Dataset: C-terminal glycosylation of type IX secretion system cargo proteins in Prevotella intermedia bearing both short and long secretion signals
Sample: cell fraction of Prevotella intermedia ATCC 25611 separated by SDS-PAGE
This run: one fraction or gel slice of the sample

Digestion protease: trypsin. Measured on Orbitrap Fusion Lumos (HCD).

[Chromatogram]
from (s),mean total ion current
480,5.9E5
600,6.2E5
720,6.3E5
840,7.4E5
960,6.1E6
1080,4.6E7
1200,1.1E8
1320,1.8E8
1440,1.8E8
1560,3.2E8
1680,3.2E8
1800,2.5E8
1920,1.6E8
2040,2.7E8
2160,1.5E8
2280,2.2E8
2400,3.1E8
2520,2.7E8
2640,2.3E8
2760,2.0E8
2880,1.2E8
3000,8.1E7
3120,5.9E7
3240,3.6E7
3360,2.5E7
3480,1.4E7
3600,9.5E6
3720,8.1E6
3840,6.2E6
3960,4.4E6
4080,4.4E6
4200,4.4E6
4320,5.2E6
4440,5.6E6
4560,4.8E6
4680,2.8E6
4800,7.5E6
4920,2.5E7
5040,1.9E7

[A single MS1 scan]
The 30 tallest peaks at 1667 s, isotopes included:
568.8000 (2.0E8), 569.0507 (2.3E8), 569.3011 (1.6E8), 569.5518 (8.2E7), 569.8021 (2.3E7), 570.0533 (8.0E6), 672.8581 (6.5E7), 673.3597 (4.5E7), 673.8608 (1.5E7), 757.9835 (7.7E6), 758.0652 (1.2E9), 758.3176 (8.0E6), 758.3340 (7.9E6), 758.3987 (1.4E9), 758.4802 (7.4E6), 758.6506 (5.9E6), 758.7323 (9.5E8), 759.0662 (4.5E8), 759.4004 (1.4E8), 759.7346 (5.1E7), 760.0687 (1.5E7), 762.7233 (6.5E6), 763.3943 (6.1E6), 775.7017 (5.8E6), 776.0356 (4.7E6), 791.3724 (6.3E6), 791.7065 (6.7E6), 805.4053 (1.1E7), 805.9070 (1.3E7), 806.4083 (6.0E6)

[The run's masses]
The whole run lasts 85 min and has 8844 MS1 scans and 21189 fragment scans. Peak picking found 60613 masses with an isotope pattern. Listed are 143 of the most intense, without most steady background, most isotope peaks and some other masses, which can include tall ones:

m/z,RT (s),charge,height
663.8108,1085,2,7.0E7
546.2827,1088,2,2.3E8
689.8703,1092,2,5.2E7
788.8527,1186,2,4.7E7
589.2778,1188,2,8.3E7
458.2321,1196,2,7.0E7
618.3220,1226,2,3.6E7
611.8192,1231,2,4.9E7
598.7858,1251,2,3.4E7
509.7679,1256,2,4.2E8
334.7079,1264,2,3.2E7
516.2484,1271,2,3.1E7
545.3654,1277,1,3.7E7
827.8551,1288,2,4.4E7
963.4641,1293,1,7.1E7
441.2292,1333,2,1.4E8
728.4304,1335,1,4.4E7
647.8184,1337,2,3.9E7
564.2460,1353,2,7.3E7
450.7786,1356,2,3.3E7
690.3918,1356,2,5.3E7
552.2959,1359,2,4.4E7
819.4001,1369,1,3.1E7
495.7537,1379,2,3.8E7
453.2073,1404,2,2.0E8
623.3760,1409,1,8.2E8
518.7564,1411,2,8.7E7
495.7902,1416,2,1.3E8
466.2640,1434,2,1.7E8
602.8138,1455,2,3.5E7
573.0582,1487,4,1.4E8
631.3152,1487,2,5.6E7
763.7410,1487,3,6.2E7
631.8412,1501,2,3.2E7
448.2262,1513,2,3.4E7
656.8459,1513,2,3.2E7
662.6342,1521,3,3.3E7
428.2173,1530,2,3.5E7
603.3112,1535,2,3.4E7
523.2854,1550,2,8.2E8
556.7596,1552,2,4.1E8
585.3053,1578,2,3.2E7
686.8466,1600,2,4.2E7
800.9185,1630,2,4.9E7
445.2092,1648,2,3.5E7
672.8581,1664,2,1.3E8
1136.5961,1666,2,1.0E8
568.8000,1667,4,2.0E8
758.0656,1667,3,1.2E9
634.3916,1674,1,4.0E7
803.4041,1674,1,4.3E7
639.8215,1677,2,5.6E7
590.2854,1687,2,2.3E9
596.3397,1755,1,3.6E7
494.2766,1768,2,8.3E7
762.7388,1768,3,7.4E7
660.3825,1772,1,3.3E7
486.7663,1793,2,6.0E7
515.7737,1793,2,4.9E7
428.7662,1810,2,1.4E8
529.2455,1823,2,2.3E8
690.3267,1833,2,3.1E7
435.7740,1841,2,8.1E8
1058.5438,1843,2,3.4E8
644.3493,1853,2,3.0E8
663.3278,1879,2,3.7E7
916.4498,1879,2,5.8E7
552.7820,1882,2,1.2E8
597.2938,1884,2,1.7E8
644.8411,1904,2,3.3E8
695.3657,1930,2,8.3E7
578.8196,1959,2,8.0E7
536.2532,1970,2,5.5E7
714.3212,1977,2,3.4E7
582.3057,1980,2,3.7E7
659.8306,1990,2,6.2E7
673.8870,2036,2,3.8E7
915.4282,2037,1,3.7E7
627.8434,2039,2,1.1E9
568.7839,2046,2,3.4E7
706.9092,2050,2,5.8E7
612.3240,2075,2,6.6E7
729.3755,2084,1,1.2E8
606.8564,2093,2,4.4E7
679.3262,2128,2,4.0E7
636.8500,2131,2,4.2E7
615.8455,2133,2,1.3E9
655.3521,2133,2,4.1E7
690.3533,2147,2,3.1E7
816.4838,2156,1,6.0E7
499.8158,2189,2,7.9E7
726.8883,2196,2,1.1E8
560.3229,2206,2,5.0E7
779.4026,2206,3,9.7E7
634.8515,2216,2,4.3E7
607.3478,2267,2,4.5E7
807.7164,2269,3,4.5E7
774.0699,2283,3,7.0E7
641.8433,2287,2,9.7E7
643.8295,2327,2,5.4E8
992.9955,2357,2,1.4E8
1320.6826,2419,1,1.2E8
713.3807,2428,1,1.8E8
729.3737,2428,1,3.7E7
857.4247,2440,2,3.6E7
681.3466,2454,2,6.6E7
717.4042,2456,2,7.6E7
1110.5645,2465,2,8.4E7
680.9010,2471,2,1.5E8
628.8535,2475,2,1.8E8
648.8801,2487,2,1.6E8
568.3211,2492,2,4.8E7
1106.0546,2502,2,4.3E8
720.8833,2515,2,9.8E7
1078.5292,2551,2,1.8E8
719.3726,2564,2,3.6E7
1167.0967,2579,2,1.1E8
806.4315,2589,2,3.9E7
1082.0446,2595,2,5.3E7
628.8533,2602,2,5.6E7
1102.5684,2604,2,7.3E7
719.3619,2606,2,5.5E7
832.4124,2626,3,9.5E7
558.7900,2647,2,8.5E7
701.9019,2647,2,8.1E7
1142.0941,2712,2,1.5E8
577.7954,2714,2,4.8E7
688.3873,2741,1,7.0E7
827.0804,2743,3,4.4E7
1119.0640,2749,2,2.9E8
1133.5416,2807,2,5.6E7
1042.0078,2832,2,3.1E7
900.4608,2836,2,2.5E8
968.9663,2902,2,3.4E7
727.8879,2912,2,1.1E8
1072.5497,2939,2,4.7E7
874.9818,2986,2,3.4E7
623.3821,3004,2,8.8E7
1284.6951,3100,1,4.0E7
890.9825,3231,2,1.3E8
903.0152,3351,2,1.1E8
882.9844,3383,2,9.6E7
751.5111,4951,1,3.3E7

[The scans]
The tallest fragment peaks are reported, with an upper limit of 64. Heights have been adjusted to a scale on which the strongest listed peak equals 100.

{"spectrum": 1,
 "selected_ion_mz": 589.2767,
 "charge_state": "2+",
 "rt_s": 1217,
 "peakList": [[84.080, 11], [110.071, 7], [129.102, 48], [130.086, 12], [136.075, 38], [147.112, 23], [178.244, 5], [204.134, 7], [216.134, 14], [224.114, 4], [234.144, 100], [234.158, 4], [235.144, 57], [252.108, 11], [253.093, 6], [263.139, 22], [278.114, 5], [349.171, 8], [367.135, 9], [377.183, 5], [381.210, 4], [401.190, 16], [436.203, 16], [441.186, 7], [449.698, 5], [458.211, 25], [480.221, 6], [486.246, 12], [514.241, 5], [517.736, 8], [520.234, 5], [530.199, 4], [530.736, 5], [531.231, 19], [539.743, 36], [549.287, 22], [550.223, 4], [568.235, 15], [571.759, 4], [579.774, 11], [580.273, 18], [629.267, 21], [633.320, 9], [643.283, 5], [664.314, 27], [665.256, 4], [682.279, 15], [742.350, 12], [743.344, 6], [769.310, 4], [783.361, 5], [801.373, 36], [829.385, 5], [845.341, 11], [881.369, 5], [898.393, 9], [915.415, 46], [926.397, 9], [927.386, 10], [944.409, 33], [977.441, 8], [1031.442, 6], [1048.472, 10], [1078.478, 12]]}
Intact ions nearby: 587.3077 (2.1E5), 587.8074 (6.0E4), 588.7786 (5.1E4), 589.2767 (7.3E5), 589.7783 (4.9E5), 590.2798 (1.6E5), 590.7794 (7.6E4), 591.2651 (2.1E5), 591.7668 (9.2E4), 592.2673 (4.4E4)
Identified fragments:
y1 +K	147.11
y2 +S	234.14
y3 +D	349.17
y4 +S	436.20
y5 +L	549.29
y6 +D	664.31
y7 +H	801.37
y7^2	401.19
y8 +N	915.42
y8^2	458.21
y9 +Y	1078.48
y9^2	539.74
b2 +VY	263.14
b3 +N	377.18
b4 +H	514.24
b5 +D	629.27
b6 +L	742.35
b7 +S	829.39
b8 +D	944.41
b9 +S	1031.44
y1-H2O	129.10
y1-NH3	130.09
y2-H2O	216.13
y7-H2O	783.36
y8-NH3	898.39
y8-NH3^2	449.70
y9-H2O^2	530.74
y9-NH3^2	531.23
b8-H2O	926.40
b8-NH3	927.39
a2	235.14
a4	486.25
precursor-H2O^2	580.27
int NH-CO	224.11
int NH	252.11
int HD	253.09
int YN	278.11
int NHD	367.14
int NHDL	480.22
int YNHD	530.20
K-NH3 immonium	84.08
H immonium	110.07
Y immonium	136.08
Rank 1: VYNHDLSDSK (0.99)

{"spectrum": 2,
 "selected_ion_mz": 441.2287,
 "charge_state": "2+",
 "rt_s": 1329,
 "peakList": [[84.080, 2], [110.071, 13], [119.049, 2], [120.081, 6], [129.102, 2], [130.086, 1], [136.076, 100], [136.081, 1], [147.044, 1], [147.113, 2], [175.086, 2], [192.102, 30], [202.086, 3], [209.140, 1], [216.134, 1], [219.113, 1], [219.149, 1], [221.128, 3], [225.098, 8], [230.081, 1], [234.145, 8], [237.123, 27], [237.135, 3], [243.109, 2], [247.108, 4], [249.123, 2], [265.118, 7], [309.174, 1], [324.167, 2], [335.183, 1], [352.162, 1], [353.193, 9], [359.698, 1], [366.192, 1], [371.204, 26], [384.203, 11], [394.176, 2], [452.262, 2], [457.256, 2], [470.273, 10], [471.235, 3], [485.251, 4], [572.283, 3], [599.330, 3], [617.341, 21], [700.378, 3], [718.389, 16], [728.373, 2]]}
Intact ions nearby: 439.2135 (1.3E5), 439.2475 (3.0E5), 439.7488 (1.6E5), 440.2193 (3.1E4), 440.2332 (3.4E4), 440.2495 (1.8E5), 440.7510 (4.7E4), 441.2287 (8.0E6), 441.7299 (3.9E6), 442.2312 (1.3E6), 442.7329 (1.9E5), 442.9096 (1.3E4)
Identified fragments:
y1 +K	147.11
y2 +S	234.15
y3 +H	371.20
y4 +V	470.27
y5 +F	617.34
y5^2	309.17
y6 +T	718.39
y6^2	359.70
b2 +YT	265.12
y1-H2O	129.10
y1-NH3	130.09
y2-H2O	216.13
y3-H2O	353.19
y4-H2O	452.26
y5-H2O	599.33
y6-H2O	700.38
b2-H2O	247.11
b3-H2O	394.18
a2	237.12
int VH-CO	209.14
int TF-CO	221.13
int HS	225.10
int VH	237.14
int TF	249.12
int VHS	324.17
int FVH	384.20
int FVHS	471.24
int TFVH	485.25
K-NH3 immonium	84.08
H immonium	110.07
F immonium	120.08
Y immonium	136.08
Rank 1: YTFVHSK (0.99)

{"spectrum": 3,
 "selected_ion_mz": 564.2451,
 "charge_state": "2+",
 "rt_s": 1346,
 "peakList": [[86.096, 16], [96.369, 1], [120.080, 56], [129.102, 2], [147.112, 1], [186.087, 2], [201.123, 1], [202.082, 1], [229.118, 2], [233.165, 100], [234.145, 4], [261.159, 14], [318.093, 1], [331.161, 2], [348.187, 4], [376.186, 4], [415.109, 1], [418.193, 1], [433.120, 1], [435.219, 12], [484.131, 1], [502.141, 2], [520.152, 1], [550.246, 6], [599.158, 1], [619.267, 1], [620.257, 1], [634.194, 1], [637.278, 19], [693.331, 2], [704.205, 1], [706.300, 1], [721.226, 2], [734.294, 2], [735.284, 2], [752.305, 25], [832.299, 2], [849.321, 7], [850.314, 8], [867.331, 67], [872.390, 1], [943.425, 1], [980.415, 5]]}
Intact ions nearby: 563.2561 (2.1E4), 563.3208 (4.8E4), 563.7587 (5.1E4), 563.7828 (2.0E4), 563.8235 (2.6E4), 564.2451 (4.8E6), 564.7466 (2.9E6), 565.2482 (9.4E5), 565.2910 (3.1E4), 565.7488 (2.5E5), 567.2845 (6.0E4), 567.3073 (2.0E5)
Identified fragments:
y1 +K	147.11
y2 +S	234.15
y3 +N	348.19
y4 +S	435.22
y5 +D	550.25
y6 +S	637.28
y7 +D	752.31
y8 +D	867.33
y9 +I	980.42
b2 +FI	261.16
b3 +D	376.19
y1-H2O	129.10
y3-NH3	331.16
y4-NH3	418.19
y6-H2O	619.27
y6-NH3	620.26
y7-H2O	734.29
y7-NH3	735.28
y8-H2O	849.32
a2	233.17
int ID-CO	201.12
int SN	202.08
int ID	229.12
int DDS	318.09
int DDSD	433.12
L/I immonium	86.10
F immonium	120.08
Rank 1: FIDDSDSNSK (0.99)

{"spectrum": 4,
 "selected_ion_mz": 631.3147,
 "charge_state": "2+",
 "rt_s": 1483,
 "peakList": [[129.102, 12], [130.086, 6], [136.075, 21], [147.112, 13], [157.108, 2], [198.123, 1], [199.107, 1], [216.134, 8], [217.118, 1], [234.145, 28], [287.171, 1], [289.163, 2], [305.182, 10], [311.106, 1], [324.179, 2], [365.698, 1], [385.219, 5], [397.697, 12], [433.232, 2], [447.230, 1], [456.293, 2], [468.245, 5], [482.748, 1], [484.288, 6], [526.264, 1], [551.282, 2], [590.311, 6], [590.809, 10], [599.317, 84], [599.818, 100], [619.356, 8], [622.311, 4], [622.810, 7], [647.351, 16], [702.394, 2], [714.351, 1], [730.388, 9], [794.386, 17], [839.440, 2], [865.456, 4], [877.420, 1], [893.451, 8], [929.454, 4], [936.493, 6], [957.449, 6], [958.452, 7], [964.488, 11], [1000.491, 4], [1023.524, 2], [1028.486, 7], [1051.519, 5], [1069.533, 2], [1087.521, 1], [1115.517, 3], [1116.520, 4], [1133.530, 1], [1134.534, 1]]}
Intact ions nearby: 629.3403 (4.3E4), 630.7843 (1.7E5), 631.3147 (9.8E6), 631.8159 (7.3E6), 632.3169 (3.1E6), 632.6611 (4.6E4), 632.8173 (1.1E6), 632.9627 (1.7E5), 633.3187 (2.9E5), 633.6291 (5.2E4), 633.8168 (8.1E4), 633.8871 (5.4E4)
Identified fragments:
y1 +K	147.11
y2 +S	234.15
y3 +A	305.18
y4 +Y	468.25
y7 +VYM[Oxidation]	877.42
b3 +RVE	385.22
b4 +V	484.29
b5 +Y	647.35
b5^2	324.18
b6 +M[Oxidation]	794.39
b6^2	397.70
b7 +Y	957.45
b8 +A	1028.49
b9 +S	1115.52
y1-H2O	129.10
y1-NH3	130.09
y2-H2O	216.13
y2-NH3	217.12
y3-H2O	287.17
y5-CH4SO	551.28
y9-H2O	1087.52
b6-CH4SO	730.39
b7-CH4SO	893.45
b8-CH4SO	964.49
b9-CH4SO	1051.52
a4	456.29
a5	619.36
a7	929.45
a8	1000.49
precursor-CH4SO^2	599.32
precursor-H2O^2	622.31
Y immonium	136.08
precursor-CH4SO^2 13C	599.82
b7 13C	958.45
b9 13C	1116.52
Rank 1: RVEVYM[Oxidation]YASK (0.99)

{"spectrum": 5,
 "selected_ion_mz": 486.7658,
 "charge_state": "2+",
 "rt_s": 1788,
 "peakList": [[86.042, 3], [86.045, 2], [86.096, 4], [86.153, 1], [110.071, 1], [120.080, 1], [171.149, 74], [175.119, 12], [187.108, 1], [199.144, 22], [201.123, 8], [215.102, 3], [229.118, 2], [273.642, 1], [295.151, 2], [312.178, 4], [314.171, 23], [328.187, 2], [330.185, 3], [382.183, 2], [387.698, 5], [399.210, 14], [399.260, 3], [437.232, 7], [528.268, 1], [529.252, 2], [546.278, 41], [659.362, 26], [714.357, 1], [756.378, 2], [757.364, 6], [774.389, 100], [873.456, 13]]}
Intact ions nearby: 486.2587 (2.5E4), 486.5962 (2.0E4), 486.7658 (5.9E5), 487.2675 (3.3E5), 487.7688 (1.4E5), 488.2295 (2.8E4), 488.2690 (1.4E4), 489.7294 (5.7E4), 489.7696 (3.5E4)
Identified fragments:
y1 +R	175.12
y2 +H	312.18
y3 +S	399.21
y4 +F	546.28
y4^2	273.64
y5 +I	659.36
y5^2	330.19
y6 +D	774.39
y6^2	387.70
y7 +V	873.46
y7^2	437.23
b2 +VV	199.14
b3 +D	314.17
y2-NH3	295.15
y3-NH3	382.18
y4-H2O	528.27
y4-NH3	529.25
y6-H2O	756.38
y6-NH3	757.36
a2	171.15
int VD-CO	187.11
int DI-CO	201.12
int VD	215.10
int DI	229.12
int VDI	328.19
L/I immonium	86.10
H immonium	110.07
F immonium	120.08
Rank 1: VVDIFSHR (0.99)

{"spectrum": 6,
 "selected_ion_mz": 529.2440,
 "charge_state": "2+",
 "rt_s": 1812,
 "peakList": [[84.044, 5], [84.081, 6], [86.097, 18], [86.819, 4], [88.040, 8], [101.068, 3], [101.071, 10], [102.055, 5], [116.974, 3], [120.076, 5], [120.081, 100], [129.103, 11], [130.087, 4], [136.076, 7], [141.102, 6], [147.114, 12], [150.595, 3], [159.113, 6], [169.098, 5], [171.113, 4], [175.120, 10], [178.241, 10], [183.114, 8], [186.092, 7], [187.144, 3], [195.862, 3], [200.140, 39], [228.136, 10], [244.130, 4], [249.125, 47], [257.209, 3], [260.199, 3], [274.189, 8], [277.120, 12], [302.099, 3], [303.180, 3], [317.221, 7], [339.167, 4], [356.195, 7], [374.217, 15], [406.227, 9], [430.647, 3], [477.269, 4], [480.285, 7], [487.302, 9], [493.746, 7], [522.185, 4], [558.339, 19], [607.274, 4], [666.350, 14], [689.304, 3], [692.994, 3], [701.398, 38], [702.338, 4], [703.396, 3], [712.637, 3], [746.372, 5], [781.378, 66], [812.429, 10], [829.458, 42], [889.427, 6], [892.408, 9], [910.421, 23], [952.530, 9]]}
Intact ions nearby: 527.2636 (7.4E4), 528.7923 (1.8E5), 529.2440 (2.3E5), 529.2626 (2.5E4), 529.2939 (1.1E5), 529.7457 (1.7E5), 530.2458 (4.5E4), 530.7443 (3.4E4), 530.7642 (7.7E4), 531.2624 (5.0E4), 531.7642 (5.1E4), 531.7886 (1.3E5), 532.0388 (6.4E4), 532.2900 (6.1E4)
Identified fragments:
y1 +K	147.11
y2 +I	260.20
y3 +G	317.22
y4 +Y	480.29
y6 +GE	666.35
y7 +D	781.38
y8 +E	910.42
b2 +FE	277.12
y1-H2O	129.10
y1-NH3	130.09
y8-H2O	892.41
a2	249.13
int GI	171.11
int EDG	302.10
E-H2O immonium	84.04
K-NH3 immonium	84.08
L/I immonium	86.10
D immonium	88.04
E immonium	102.06
F immonium	120.08
Y immonium	136.08
Rank 1: FEDGEYGIK (0.99)

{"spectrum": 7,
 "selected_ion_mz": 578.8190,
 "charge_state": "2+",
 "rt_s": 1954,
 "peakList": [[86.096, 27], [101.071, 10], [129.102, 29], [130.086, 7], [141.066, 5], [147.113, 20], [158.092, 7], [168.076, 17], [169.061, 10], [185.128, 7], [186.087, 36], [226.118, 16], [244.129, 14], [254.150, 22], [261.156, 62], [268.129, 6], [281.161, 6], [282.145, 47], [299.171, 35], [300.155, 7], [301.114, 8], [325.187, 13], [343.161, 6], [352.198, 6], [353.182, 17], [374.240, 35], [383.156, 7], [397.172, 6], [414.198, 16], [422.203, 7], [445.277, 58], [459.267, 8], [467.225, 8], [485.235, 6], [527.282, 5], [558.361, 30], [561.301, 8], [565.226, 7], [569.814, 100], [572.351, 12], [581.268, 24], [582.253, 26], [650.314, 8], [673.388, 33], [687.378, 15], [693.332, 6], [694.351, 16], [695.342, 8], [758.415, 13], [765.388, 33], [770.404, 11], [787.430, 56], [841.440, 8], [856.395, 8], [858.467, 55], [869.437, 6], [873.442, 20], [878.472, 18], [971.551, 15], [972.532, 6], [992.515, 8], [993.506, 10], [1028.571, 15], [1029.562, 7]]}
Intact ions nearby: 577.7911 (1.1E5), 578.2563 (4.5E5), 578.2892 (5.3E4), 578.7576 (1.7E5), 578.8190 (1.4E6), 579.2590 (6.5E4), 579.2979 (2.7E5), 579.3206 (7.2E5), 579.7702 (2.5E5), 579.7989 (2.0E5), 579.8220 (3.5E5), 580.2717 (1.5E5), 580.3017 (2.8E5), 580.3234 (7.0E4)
Identified fragments:
y1 +K	147.11
y2 +N	261.16
y3 +L	374.24
y4 +A	445.28
y5 +I	558.36
y6 +D	673.39
y7 +N	787.43
y8 +A	858.47
y9 +L	971.55
y10 +G	1028.57
b2 +QG	186.09
b3 +L	299.17
y1-H2O	129.10
y1-NH3	130.09
y2-NH3	244.13
y7-NH3	770.40
y8-NH3	841.44
b2-H2O	168.08
b2-NH3	169.06
b3-H2O	281.16
b3-NH3	282.15
b4-H2O	352.20
b4-NH3	353.18
b5-NH3	467.23
b6-H2O	581.27
b6-NH3	582.25
b7-H2O	694.35
b7-NH3	695.34
b8-H2O	765.39
b9-H2O	878.47
b10-H2O	992.52
b10-NH3	993.51
a1	101.07
a2	158.09
precursor-H2O^2	569.81
int LA	185.13
int DIA	300.16
int AND	301.11
int NDI	343.16
int LAND	414.20
L/I immonium	86.10
Rank 1: QGLANDIALNK (0.99)

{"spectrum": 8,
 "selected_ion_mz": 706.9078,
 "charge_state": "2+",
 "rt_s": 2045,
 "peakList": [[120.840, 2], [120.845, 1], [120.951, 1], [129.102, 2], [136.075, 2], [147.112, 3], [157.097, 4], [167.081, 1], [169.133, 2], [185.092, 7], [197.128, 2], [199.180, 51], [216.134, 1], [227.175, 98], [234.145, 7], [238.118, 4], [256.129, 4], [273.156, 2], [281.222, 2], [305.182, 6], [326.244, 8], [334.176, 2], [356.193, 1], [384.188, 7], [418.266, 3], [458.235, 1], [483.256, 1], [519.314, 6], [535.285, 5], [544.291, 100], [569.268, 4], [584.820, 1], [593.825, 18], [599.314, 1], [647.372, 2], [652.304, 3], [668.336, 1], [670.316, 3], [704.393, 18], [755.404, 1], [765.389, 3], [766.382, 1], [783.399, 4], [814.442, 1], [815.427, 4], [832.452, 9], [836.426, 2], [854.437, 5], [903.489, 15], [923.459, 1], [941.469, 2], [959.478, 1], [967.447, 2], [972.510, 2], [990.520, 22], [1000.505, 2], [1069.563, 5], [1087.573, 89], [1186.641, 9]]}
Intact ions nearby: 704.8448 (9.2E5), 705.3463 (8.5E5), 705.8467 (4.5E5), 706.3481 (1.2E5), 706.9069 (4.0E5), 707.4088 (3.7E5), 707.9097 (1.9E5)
Identified fragments:
y1 +K	147.11
y2 +S	234.15
y3 +A	305.18
y4 +L	418.27
y5 +T	519.31
y6 +Q	647.37
y7 +G	704.39
y8 +Q	832.45
y9 +A	903.49
y10 +S	990.52
y11 +P	1087.57
y11^2	544.29
y12 +V	1186.64
y12^2	593.83
b2 +LL	227.18
b3 +V	326.24
y1-H2O	129.10
y2-H2O	216.13
y8-H2O	814.44
y8-NH3	815.43
y10-H2O	972.51
y11-H2O	1069.56
y11-H2O^2	535.29
y12-H2O^2	584.82
a2	199.18
int PS-CO	157.10
int PS-H2O	167.08
int VP-CO	169.13
int PS	185.09
int VP	197.13
int PSA-H2O	238.12
int PSA	256.13
int PSAQ	384.19
int PSAQGQ	569.27
Rank 1: LLVPSAQGQTLASK (0.50); alternatively LIVPSAQGQTLASK (0.50)

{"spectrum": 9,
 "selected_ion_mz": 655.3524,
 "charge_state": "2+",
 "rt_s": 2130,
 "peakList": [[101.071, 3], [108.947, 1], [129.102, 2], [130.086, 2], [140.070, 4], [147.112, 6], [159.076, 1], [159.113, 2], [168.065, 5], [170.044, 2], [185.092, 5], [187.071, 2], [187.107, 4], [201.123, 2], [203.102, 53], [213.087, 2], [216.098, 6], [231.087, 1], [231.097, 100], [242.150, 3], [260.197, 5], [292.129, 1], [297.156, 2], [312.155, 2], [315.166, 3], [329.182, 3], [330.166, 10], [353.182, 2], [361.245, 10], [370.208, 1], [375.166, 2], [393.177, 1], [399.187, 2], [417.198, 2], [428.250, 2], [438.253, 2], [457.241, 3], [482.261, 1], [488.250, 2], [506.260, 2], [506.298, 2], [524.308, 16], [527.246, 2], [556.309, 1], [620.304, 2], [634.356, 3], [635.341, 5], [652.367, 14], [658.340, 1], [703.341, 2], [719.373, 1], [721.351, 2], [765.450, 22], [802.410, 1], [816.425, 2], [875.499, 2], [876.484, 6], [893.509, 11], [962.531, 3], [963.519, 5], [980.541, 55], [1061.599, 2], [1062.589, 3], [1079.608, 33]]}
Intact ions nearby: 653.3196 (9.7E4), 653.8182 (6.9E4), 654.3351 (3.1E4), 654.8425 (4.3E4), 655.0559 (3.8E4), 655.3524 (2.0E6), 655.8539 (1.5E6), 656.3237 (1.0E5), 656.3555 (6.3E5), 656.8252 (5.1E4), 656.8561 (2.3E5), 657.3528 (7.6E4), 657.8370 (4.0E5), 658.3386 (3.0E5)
Identified fragments:
y1 +K	147.11
y2 +L	260.20
y3 +T	361.25
y4 +Y	524.31
y5 +Q	652.37
y6 +L	765.45
y7 +Q	893.51
y8 +S	980.54
y9 +V	1079.61
b2 +TE	231.10
b3 +V	330.17
b4 +S	417.20
b6 +QL	658.34
y1-H2O	129.10
y1-NH3	130.09
y4-H2O	506.30
y5-H2O	634.36
y5-NH3	635.34
y7-H2O	875.50
y7-NH3	876.48
y7-H2O^2	438.25
y8-H2O	962.53
y8-NH3	963.52
y8-NH3^2	482.26
y9-H2O	1061.60
y9-NH3	1062.59
b2-H2O	213.09
b3-H2O	312.16
b4-H2O	399.19
b5-H2O	527.25
a2	203.10
int VS-CO	159.11
int VS	187.11
int SQ	216.10
int QL	242.15
int QY	292.13
int VSQ-H2O	297.16
int VSQ	315.17
int SQL	329.18
int QLQ	370.21
int QYT-H2O	375.17
int QYT	393.18
int VSQL	428.25
int SQLQ	457.24
int LQYT	506.26
Q immonium	101.07
Rank 1: TEVSQLQYTLK (0.99)

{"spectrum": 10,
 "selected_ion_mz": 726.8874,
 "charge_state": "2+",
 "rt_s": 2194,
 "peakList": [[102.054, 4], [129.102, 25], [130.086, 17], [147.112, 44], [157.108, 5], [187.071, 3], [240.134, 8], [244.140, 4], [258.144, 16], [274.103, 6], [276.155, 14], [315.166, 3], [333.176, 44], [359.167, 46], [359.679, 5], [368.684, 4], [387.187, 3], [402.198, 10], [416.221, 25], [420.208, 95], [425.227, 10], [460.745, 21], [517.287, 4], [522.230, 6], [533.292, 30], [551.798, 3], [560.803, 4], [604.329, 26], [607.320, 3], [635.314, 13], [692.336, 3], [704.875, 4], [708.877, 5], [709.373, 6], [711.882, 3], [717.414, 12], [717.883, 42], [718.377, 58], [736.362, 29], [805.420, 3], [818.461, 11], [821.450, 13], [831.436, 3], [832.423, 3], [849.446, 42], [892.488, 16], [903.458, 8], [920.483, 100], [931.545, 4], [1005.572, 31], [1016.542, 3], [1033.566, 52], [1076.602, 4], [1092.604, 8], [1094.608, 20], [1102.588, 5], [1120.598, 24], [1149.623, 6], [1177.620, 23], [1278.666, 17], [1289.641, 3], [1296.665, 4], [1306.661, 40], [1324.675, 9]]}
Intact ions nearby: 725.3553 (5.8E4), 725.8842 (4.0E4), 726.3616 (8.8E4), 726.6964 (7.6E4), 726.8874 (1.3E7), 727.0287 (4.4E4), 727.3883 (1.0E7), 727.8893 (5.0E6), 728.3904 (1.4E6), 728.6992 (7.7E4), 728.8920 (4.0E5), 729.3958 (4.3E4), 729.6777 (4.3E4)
Identified fragments:
y1 +K	147.11
y2 +E	276.16
y3 +G	333.18
y4 +S	420.21
y5 +I	533.29
y6 +A	604.33
y7 +L	717.41
y8 +T	818.46
y9 +L	931.55
y10 +Y	1094.61
y12 +SD	1296.67
b2 +RS	244.14
b3 +D	359.17
b4 +Y	522.23
b5 +L	635.31
b6 +T	736.36
b6^2	368.68
b7 +L	849.45
b7^2	425.23
b8 +A	920.48
b8^2	460.75
b9 +I	1033.57
b9^2	517.29
b10 +S	1120.60
b10^2	560.80
b11 +G	1177.62
b12 +E	1306.66
y1-H2O	129.10
y1-NH3	130.09
y2-H2O	258.14
y3-H2O	315.17
y4-H2O	402.20
y10-H2O	1076.60
y12-H2O	1278.67
b6-H2O^2	359.68
b7-H2O	831.44
b7-NH3	832.42
b7-H2O^2	416.22
b8-NH3	903.46
b9-NH3	1016.54
b10-H2O	1102.59
b10-H2O^2	551.80
b12-NH3	1289.64
a5	607.32
a7	821.45
a8	892.49
a9	1005.57
a10	1092.60
a11	1149.62
precursor-H2O^2	717.88
precursor-NH3^2	718.38
int GE	187.07
int SGE	274.10
int ISGE	387.19
E immonium	102.05
Rank 1: RSDYLTLAISGEK (0.99)

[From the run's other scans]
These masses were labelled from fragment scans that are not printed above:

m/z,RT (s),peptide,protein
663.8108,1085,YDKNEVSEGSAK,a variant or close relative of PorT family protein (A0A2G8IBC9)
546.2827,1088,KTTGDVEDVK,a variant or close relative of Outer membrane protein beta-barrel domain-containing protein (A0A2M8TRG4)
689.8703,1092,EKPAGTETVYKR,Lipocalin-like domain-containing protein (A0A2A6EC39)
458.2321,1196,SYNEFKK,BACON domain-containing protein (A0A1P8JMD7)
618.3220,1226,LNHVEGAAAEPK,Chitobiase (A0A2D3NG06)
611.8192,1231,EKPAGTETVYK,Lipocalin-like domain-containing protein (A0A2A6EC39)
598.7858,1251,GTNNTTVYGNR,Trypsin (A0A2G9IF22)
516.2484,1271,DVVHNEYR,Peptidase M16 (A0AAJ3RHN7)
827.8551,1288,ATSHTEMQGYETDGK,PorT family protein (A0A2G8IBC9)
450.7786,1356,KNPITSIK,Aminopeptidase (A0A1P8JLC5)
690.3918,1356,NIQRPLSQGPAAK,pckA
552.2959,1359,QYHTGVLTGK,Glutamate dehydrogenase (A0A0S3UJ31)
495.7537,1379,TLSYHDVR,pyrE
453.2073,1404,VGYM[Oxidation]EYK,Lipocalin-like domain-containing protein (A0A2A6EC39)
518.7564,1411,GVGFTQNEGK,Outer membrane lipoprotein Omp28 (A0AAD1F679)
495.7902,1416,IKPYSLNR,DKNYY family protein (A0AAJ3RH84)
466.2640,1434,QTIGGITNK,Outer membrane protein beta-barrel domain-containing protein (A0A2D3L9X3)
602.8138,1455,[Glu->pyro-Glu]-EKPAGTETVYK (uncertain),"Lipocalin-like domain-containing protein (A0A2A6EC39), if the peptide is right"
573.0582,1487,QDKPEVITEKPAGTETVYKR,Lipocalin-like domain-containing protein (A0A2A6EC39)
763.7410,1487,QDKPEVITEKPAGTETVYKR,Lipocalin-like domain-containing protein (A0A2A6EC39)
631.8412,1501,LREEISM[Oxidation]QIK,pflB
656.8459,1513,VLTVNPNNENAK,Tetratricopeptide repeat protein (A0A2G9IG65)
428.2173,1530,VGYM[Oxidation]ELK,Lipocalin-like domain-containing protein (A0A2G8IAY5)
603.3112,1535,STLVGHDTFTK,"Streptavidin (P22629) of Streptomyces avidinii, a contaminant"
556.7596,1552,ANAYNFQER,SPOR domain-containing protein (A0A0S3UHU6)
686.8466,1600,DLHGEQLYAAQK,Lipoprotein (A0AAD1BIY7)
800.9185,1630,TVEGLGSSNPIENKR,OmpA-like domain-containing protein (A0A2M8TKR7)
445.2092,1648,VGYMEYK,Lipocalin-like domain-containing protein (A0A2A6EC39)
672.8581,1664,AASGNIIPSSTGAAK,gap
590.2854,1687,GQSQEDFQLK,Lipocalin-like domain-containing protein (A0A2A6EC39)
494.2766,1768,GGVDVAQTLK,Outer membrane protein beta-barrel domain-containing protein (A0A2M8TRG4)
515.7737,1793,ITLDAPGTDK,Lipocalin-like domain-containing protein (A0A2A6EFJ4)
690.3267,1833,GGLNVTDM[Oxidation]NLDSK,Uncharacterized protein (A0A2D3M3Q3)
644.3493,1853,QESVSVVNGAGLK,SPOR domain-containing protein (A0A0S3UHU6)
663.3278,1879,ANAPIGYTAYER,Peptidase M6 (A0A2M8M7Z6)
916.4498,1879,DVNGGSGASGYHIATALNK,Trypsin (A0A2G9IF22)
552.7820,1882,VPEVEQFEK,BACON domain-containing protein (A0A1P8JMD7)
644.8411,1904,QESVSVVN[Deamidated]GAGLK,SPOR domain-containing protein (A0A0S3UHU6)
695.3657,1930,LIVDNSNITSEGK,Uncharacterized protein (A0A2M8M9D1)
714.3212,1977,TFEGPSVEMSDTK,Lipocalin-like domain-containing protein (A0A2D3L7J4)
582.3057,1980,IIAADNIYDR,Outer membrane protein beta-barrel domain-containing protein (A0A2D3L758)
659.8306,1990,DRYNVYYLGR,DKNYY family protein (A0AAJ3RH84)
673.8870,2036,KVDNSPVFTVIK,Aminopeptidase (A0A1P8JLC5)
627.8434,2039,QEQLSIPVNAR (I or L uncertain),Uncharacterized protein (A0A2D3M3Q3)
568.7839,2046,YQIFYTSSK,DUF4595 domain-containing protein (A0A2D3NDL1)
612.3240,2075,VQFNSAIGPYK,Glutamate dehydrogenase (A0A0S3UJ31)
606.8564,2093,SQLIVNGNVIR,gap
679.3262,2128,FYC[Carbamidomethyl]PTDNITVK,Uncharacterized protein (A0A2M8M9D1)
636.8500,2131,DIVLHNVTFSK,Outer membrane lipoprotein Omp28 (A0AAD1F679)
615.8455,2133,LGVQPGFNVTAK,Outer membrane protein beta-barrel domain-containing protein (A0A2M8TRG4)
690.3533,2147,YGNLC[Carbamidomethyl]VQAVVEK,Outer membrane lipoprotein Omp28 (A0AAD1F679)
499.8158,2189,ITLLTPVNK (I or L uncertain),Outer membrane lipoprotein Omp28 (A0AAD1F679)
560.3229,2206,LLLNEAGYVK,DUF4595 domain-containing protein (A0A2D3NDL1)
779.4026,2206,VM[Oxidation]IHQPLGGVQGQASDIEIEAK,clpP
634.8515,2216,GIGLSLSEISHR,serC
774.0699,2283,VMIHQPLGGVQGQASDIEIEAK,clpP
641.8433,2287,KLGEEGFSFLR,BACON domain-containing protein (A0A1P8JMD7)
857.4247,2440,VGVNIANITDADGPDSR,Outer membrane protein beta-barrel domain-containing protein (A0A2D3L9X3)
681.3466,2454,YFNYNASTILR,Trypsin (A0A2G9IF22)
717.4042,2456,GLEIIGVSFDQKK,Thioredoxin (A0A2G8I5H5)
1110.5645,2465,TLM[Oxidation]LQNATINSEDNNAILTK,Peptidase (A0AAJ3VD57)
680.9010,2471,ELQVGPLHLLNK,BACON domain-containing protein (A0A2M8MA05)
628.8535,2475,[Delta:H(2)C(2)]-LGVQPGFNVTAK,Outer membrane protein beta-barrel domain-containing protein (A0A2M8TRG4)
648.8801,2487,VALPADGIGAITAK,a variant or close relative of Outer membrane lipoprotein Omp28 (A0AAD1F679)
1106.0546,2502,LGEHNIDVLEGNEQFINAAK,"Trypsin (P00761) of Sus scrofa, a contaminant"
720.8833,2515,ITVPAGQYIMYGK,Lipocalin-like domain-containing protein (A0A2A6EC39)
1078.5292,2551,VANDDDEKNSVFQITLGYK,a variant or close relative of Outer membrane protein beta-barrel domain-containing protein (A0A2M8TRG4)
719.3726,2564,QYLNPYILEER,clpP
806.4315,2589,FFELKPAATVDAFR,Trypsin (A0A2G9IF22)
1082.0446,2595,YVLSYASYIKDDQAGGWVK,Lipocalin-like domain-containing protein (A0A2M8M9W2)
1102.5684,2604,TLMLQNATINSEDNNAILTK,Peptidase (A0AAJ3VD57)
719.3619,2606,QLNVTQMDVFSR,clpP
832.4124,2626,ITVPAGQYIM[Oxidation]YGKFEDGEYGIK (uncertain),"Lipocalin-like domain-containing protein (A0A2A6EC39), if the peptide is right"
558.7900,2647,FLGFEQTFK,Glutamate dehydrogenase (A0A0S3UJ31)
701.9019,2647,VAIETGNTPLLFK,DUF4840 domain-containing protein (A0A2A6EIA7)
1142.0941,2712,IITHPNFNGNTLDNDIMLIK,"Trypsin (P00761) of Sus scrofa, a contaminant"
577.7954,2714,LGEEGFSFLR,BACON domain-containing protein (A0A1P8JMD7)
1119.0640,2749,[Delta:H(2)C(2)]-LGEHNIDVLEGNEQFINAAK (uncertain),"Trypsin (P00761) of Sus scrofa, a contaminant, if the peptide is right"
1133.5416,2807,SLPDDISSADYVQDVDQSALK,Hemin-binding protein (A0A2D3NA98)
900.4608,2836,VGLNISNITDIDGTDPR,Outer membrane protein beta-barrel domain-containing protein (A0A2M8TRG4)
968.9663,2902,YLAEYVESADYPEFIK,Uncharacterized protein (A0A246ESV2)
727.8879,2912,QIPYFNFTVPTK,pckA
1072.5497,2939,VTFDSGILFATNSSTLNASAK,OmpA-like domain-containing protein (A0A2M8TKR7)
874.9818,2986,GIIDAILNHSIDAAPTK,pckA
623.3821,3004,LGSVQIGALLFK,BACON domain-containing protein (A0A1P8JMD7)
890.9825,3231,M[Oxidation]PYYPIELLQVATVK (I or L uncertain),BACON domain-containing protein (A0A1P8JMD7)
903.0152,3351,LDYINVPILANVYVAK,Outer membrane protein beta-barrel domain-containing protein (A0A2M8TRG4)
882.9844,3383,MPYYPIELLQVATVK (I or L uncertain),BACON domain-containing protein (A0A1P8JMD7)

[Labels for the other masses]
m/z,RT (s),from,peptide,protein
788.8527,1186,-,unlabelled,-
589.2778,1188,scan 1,VYNHDLSDSK,PorT family protein (A0A2G8IBC9)
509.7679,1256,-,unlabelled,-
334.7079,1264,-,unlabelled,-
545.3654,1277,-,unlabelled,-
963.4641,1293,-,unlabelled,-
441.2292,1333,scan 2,YTFVHSK,a variant or close relative of Outer membrane protein beta-barrel domain-containing protein (A0A2G9IDX4)
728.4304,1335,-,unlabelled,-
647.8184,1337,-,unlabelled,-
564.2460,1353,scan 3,FIDDSDSNSK,Outer membrane protein beta-barrel domain-containing protein (A0A2D3L9X3)
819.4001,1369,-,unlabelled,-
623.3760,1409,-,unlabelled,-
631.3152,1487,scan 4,RVEVYM[Oxidation]YASK,OmpA-like domain-containing protein (A0A2M8TKR7)
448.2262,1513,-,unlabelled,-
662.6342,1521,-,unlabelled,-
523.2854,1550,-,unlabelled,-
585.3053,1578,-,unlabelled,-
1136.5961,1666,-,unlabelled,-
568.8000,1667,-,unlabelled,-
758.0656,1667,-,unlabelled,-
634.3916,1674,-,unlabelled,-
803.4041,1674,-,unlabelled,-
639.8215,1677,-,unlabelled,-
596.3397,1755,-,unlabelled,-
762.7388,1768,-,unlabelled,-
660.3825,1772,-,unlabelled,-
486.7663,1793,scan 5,VVDIFSHR,folE
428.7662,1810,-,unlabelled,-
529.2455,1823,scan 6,FEDGEYGIK,Lipocalin-like domain-containing protein (A0A2A6EC39)
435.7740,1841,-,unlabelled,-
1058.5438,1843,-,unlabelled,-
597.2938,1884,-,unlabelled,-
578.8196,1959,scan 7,QGLANDIALNK,Hemin-binding protein (A0A2D3NA98)
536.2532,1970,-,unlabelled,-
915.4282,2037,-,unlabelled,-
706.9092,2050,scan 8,LLVPSAQGQTLASK (I or L uncertain),DUF4827 domain-containing protein (A0A2M8M398)
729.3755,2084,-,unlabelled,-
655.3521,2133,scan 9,TEVSQLQYTLK,BACON domain-containing protein (A0A1P8JMD7)
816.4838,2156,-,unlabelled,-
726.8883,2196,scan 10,RSDYLTLAISGEK,BACON domain-containing protein (A0A2M8MA05)
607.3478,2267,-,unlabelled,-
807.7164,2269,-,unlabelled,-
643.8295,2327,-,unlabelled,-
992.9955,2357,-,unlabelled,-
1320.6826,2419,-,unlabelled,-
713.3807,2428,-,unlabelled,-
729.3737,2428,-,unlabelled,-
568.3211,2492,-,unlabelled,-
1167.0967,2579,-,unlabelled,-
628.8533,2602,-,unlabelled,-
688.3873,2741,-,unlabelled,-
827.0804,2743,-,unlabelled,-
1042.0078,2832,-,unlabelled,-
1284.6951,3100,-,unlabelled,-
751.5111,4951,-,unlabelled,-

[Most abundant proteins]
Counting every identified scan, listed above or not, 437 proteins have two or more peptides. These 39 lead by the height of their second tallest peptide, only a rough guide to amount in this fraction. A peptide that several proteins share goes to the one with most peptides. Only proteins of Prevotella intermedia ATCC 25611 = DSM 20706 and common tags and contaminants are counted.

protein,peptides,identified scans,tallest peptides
"SPOR domain-containing protein (PIOMA14_I_0526, A0A0S3UHU6)",9,76,4.1E8 3.3E8 2.6E8
"Outer membrane protein beta-barrel domain-containing protein (CTM58_12550, A0A2M8TRG4)",24,116,1.3E9 2.5E8 2.3E8
"Lipocalin-like domain-containing protein (CLI71_10670, A0A2A6EC39)",60,244,2.3E9 2.3E8 2.0E8
"Trypsin (P00761, Sus scrofa), a common contaminant",16,116,4.3E8 1.5E8 2.9E7
"BACON domain-containing protein (CUB97_07330, A0A1P8JMD7)",24,103,1.3E8 1.2E8 9.7E7
"BACON domain-containing protein (CUB97_07325, A0A2M8MA05)",27,70,1.5E8 1.1E8 2.5E7
"Outer membrane lipoprotein Omp28 (PI172_0079, A0AAD1F679)",51,143,1.6E8 8.7E7 7.9E7
"Outer membrane protein beta-barrel domain-containing protein (CTM62_11425, A0A2D3L9X3)",14,44,1.7E8 7.3E7 3.6E7
"PorT family protein (CTI18_05610, A0A2G8IBC9)",20,67,8.3E7 7.0E7 4.4E7
"Glutamate dehydrogenase (CTI16_06635, A0A0S3UJ31)",31,105,8.5E7 6.6E7 4.4E7
"DKNYY family protein (CTI16_09665, A0AAJ3RH84)",13,55,1.3E8 6.2E7 2.8E7
"Trypsin (CUC04_01350, A0A2G9IF22)",81,280,6.6E7 5.8E7 3.9E7
"Hemin-binding protein (CTM50_00230, A0A2D3NA98)",32,113,8.0E7 5.6E7 2.6E7
"ATP-dependent Clp protease proteolytic subunit (clpP, A0A1P8JMP6)",19,107,9.7E7 5.5E7 3.6E7
"Phosphoenolpyruvate carboxykinase (ATP) (pckA, A0A2G8I2L7)",35,65,1.1E8 5.3E7 3.4E7
"OmpA-like domain-containing protein (CTM59_10455, A0A2M8TKR7)",18,83,5.6E7 4.9E7 4.7E7
"Glyceraldehyde-3-phosphate dehydrogenase (gap, A0A0S3UIF6)",29,114,1.3E8 4.4E7 2.4E7
"Uncharacterized protein (CUB97_05915, A0A2M8M9D1)",19,47,8.3E7 4.0E7 1.2E7
"DUF4595 domain-containing protein (CTM50_11115, A0A2D3NDL1)",23,68,5.0E7 3.4E7 1.9E7
"Aminopeptidase (CTM50_04855, A0A1P8JLC5)",19,68,3.8E7 3.3E7 2.3E7
"Uncharacterized protein (CTM62_04450, A0A2D3M3Q3)",11,52,1.1E9 3.1E7 3.3E6
"Uncharacterized protein (CLI71_10695, A0A246ESV2)",42,125,3.4E7 3.0E7 1.4E7
"Orotate phosphoribosyltransferase (pyrE, A0A0H5B1T6)",13,41,3.8E7 2.9E7 9.9E6
"Tetratricopeptide repeat protein (CUC04_04770, A0A2G9IG65)",35,94,3.2E7 2.8E7 1.8E7
"Outer membrane protein beta-barrel domain-containing protein (CTM62_06595, A0A2D3L758)",7,29,3.7E7 2.8E7 6.7E6
"Peptidase M6 (CUB97_03000, A0A2M8M7Z6)",39,93,3.7E7 2.7E7 1.9E7
"Peptidase (CTM53_10430, A0AAJ3VD57)",18,64,8.4E7 2.6E7 9.4E6
"Formate acetyltransferase (pflB, A0A2D3LN74)",50,151,3.2E7 2.5E7 1.5E7
"Phosphoserine aminotransferase (serC, A0A0H5B207)",37,113,4.3E7 2.5E7 2.2E7
"Cell envelope biogenesis protein LolA (CTM58_10055, A0A2M8TQ75)",15,41,2.7E7 2.3E7 1.0E7
"GTP cyclohydrolase 1 (folE, A0A246EUP5)",16,59,6.0E7 2.2E7 1.1E7
"Peptidase M16 (CTI16_00765, A0AAJ3RJ54)",53,151,2.6E7 2.1E7 1.2E7
"Lipocalin-like domain-containing protein (CLI71_06360, A0A2A6EFJ4)",16,43,4.9E7 2.0E7 6.1E6
"Outer membrane protein beta-barrel domain-containing protein (CUB97_03760, A0A2M8M8D1)",20,41,2.2E7 2.0E7 1.2E7
"Thioredoxin (CTI16_06425, A0A2G8I5H5)",27,92,7.6E7 1.9E7 1.6E7
"Outer membrane protein beta-barrel domain-containing protein (CUC04_00120, A0A2G9IDX4)",15,38,1.4E8 1.9E7 8.2E6
"Keratin, type II cytoskeletal 1 (KRT1, P04264, Homo sapiens), a common contaminant",32,60,2.6E7 1.8E7 1.2E7
"Pyridoxal 5'-phosphate synthase subunit PdxS (pdxS, A0A0S3UJQ7)",12,32,2.4E7 1.8E7 1.8E7
"T9SS C-terminal target domain-containing protein (PI172_0392, A0AAD1F6E1)",68,159,1.8E7 1.7E7 1.5E7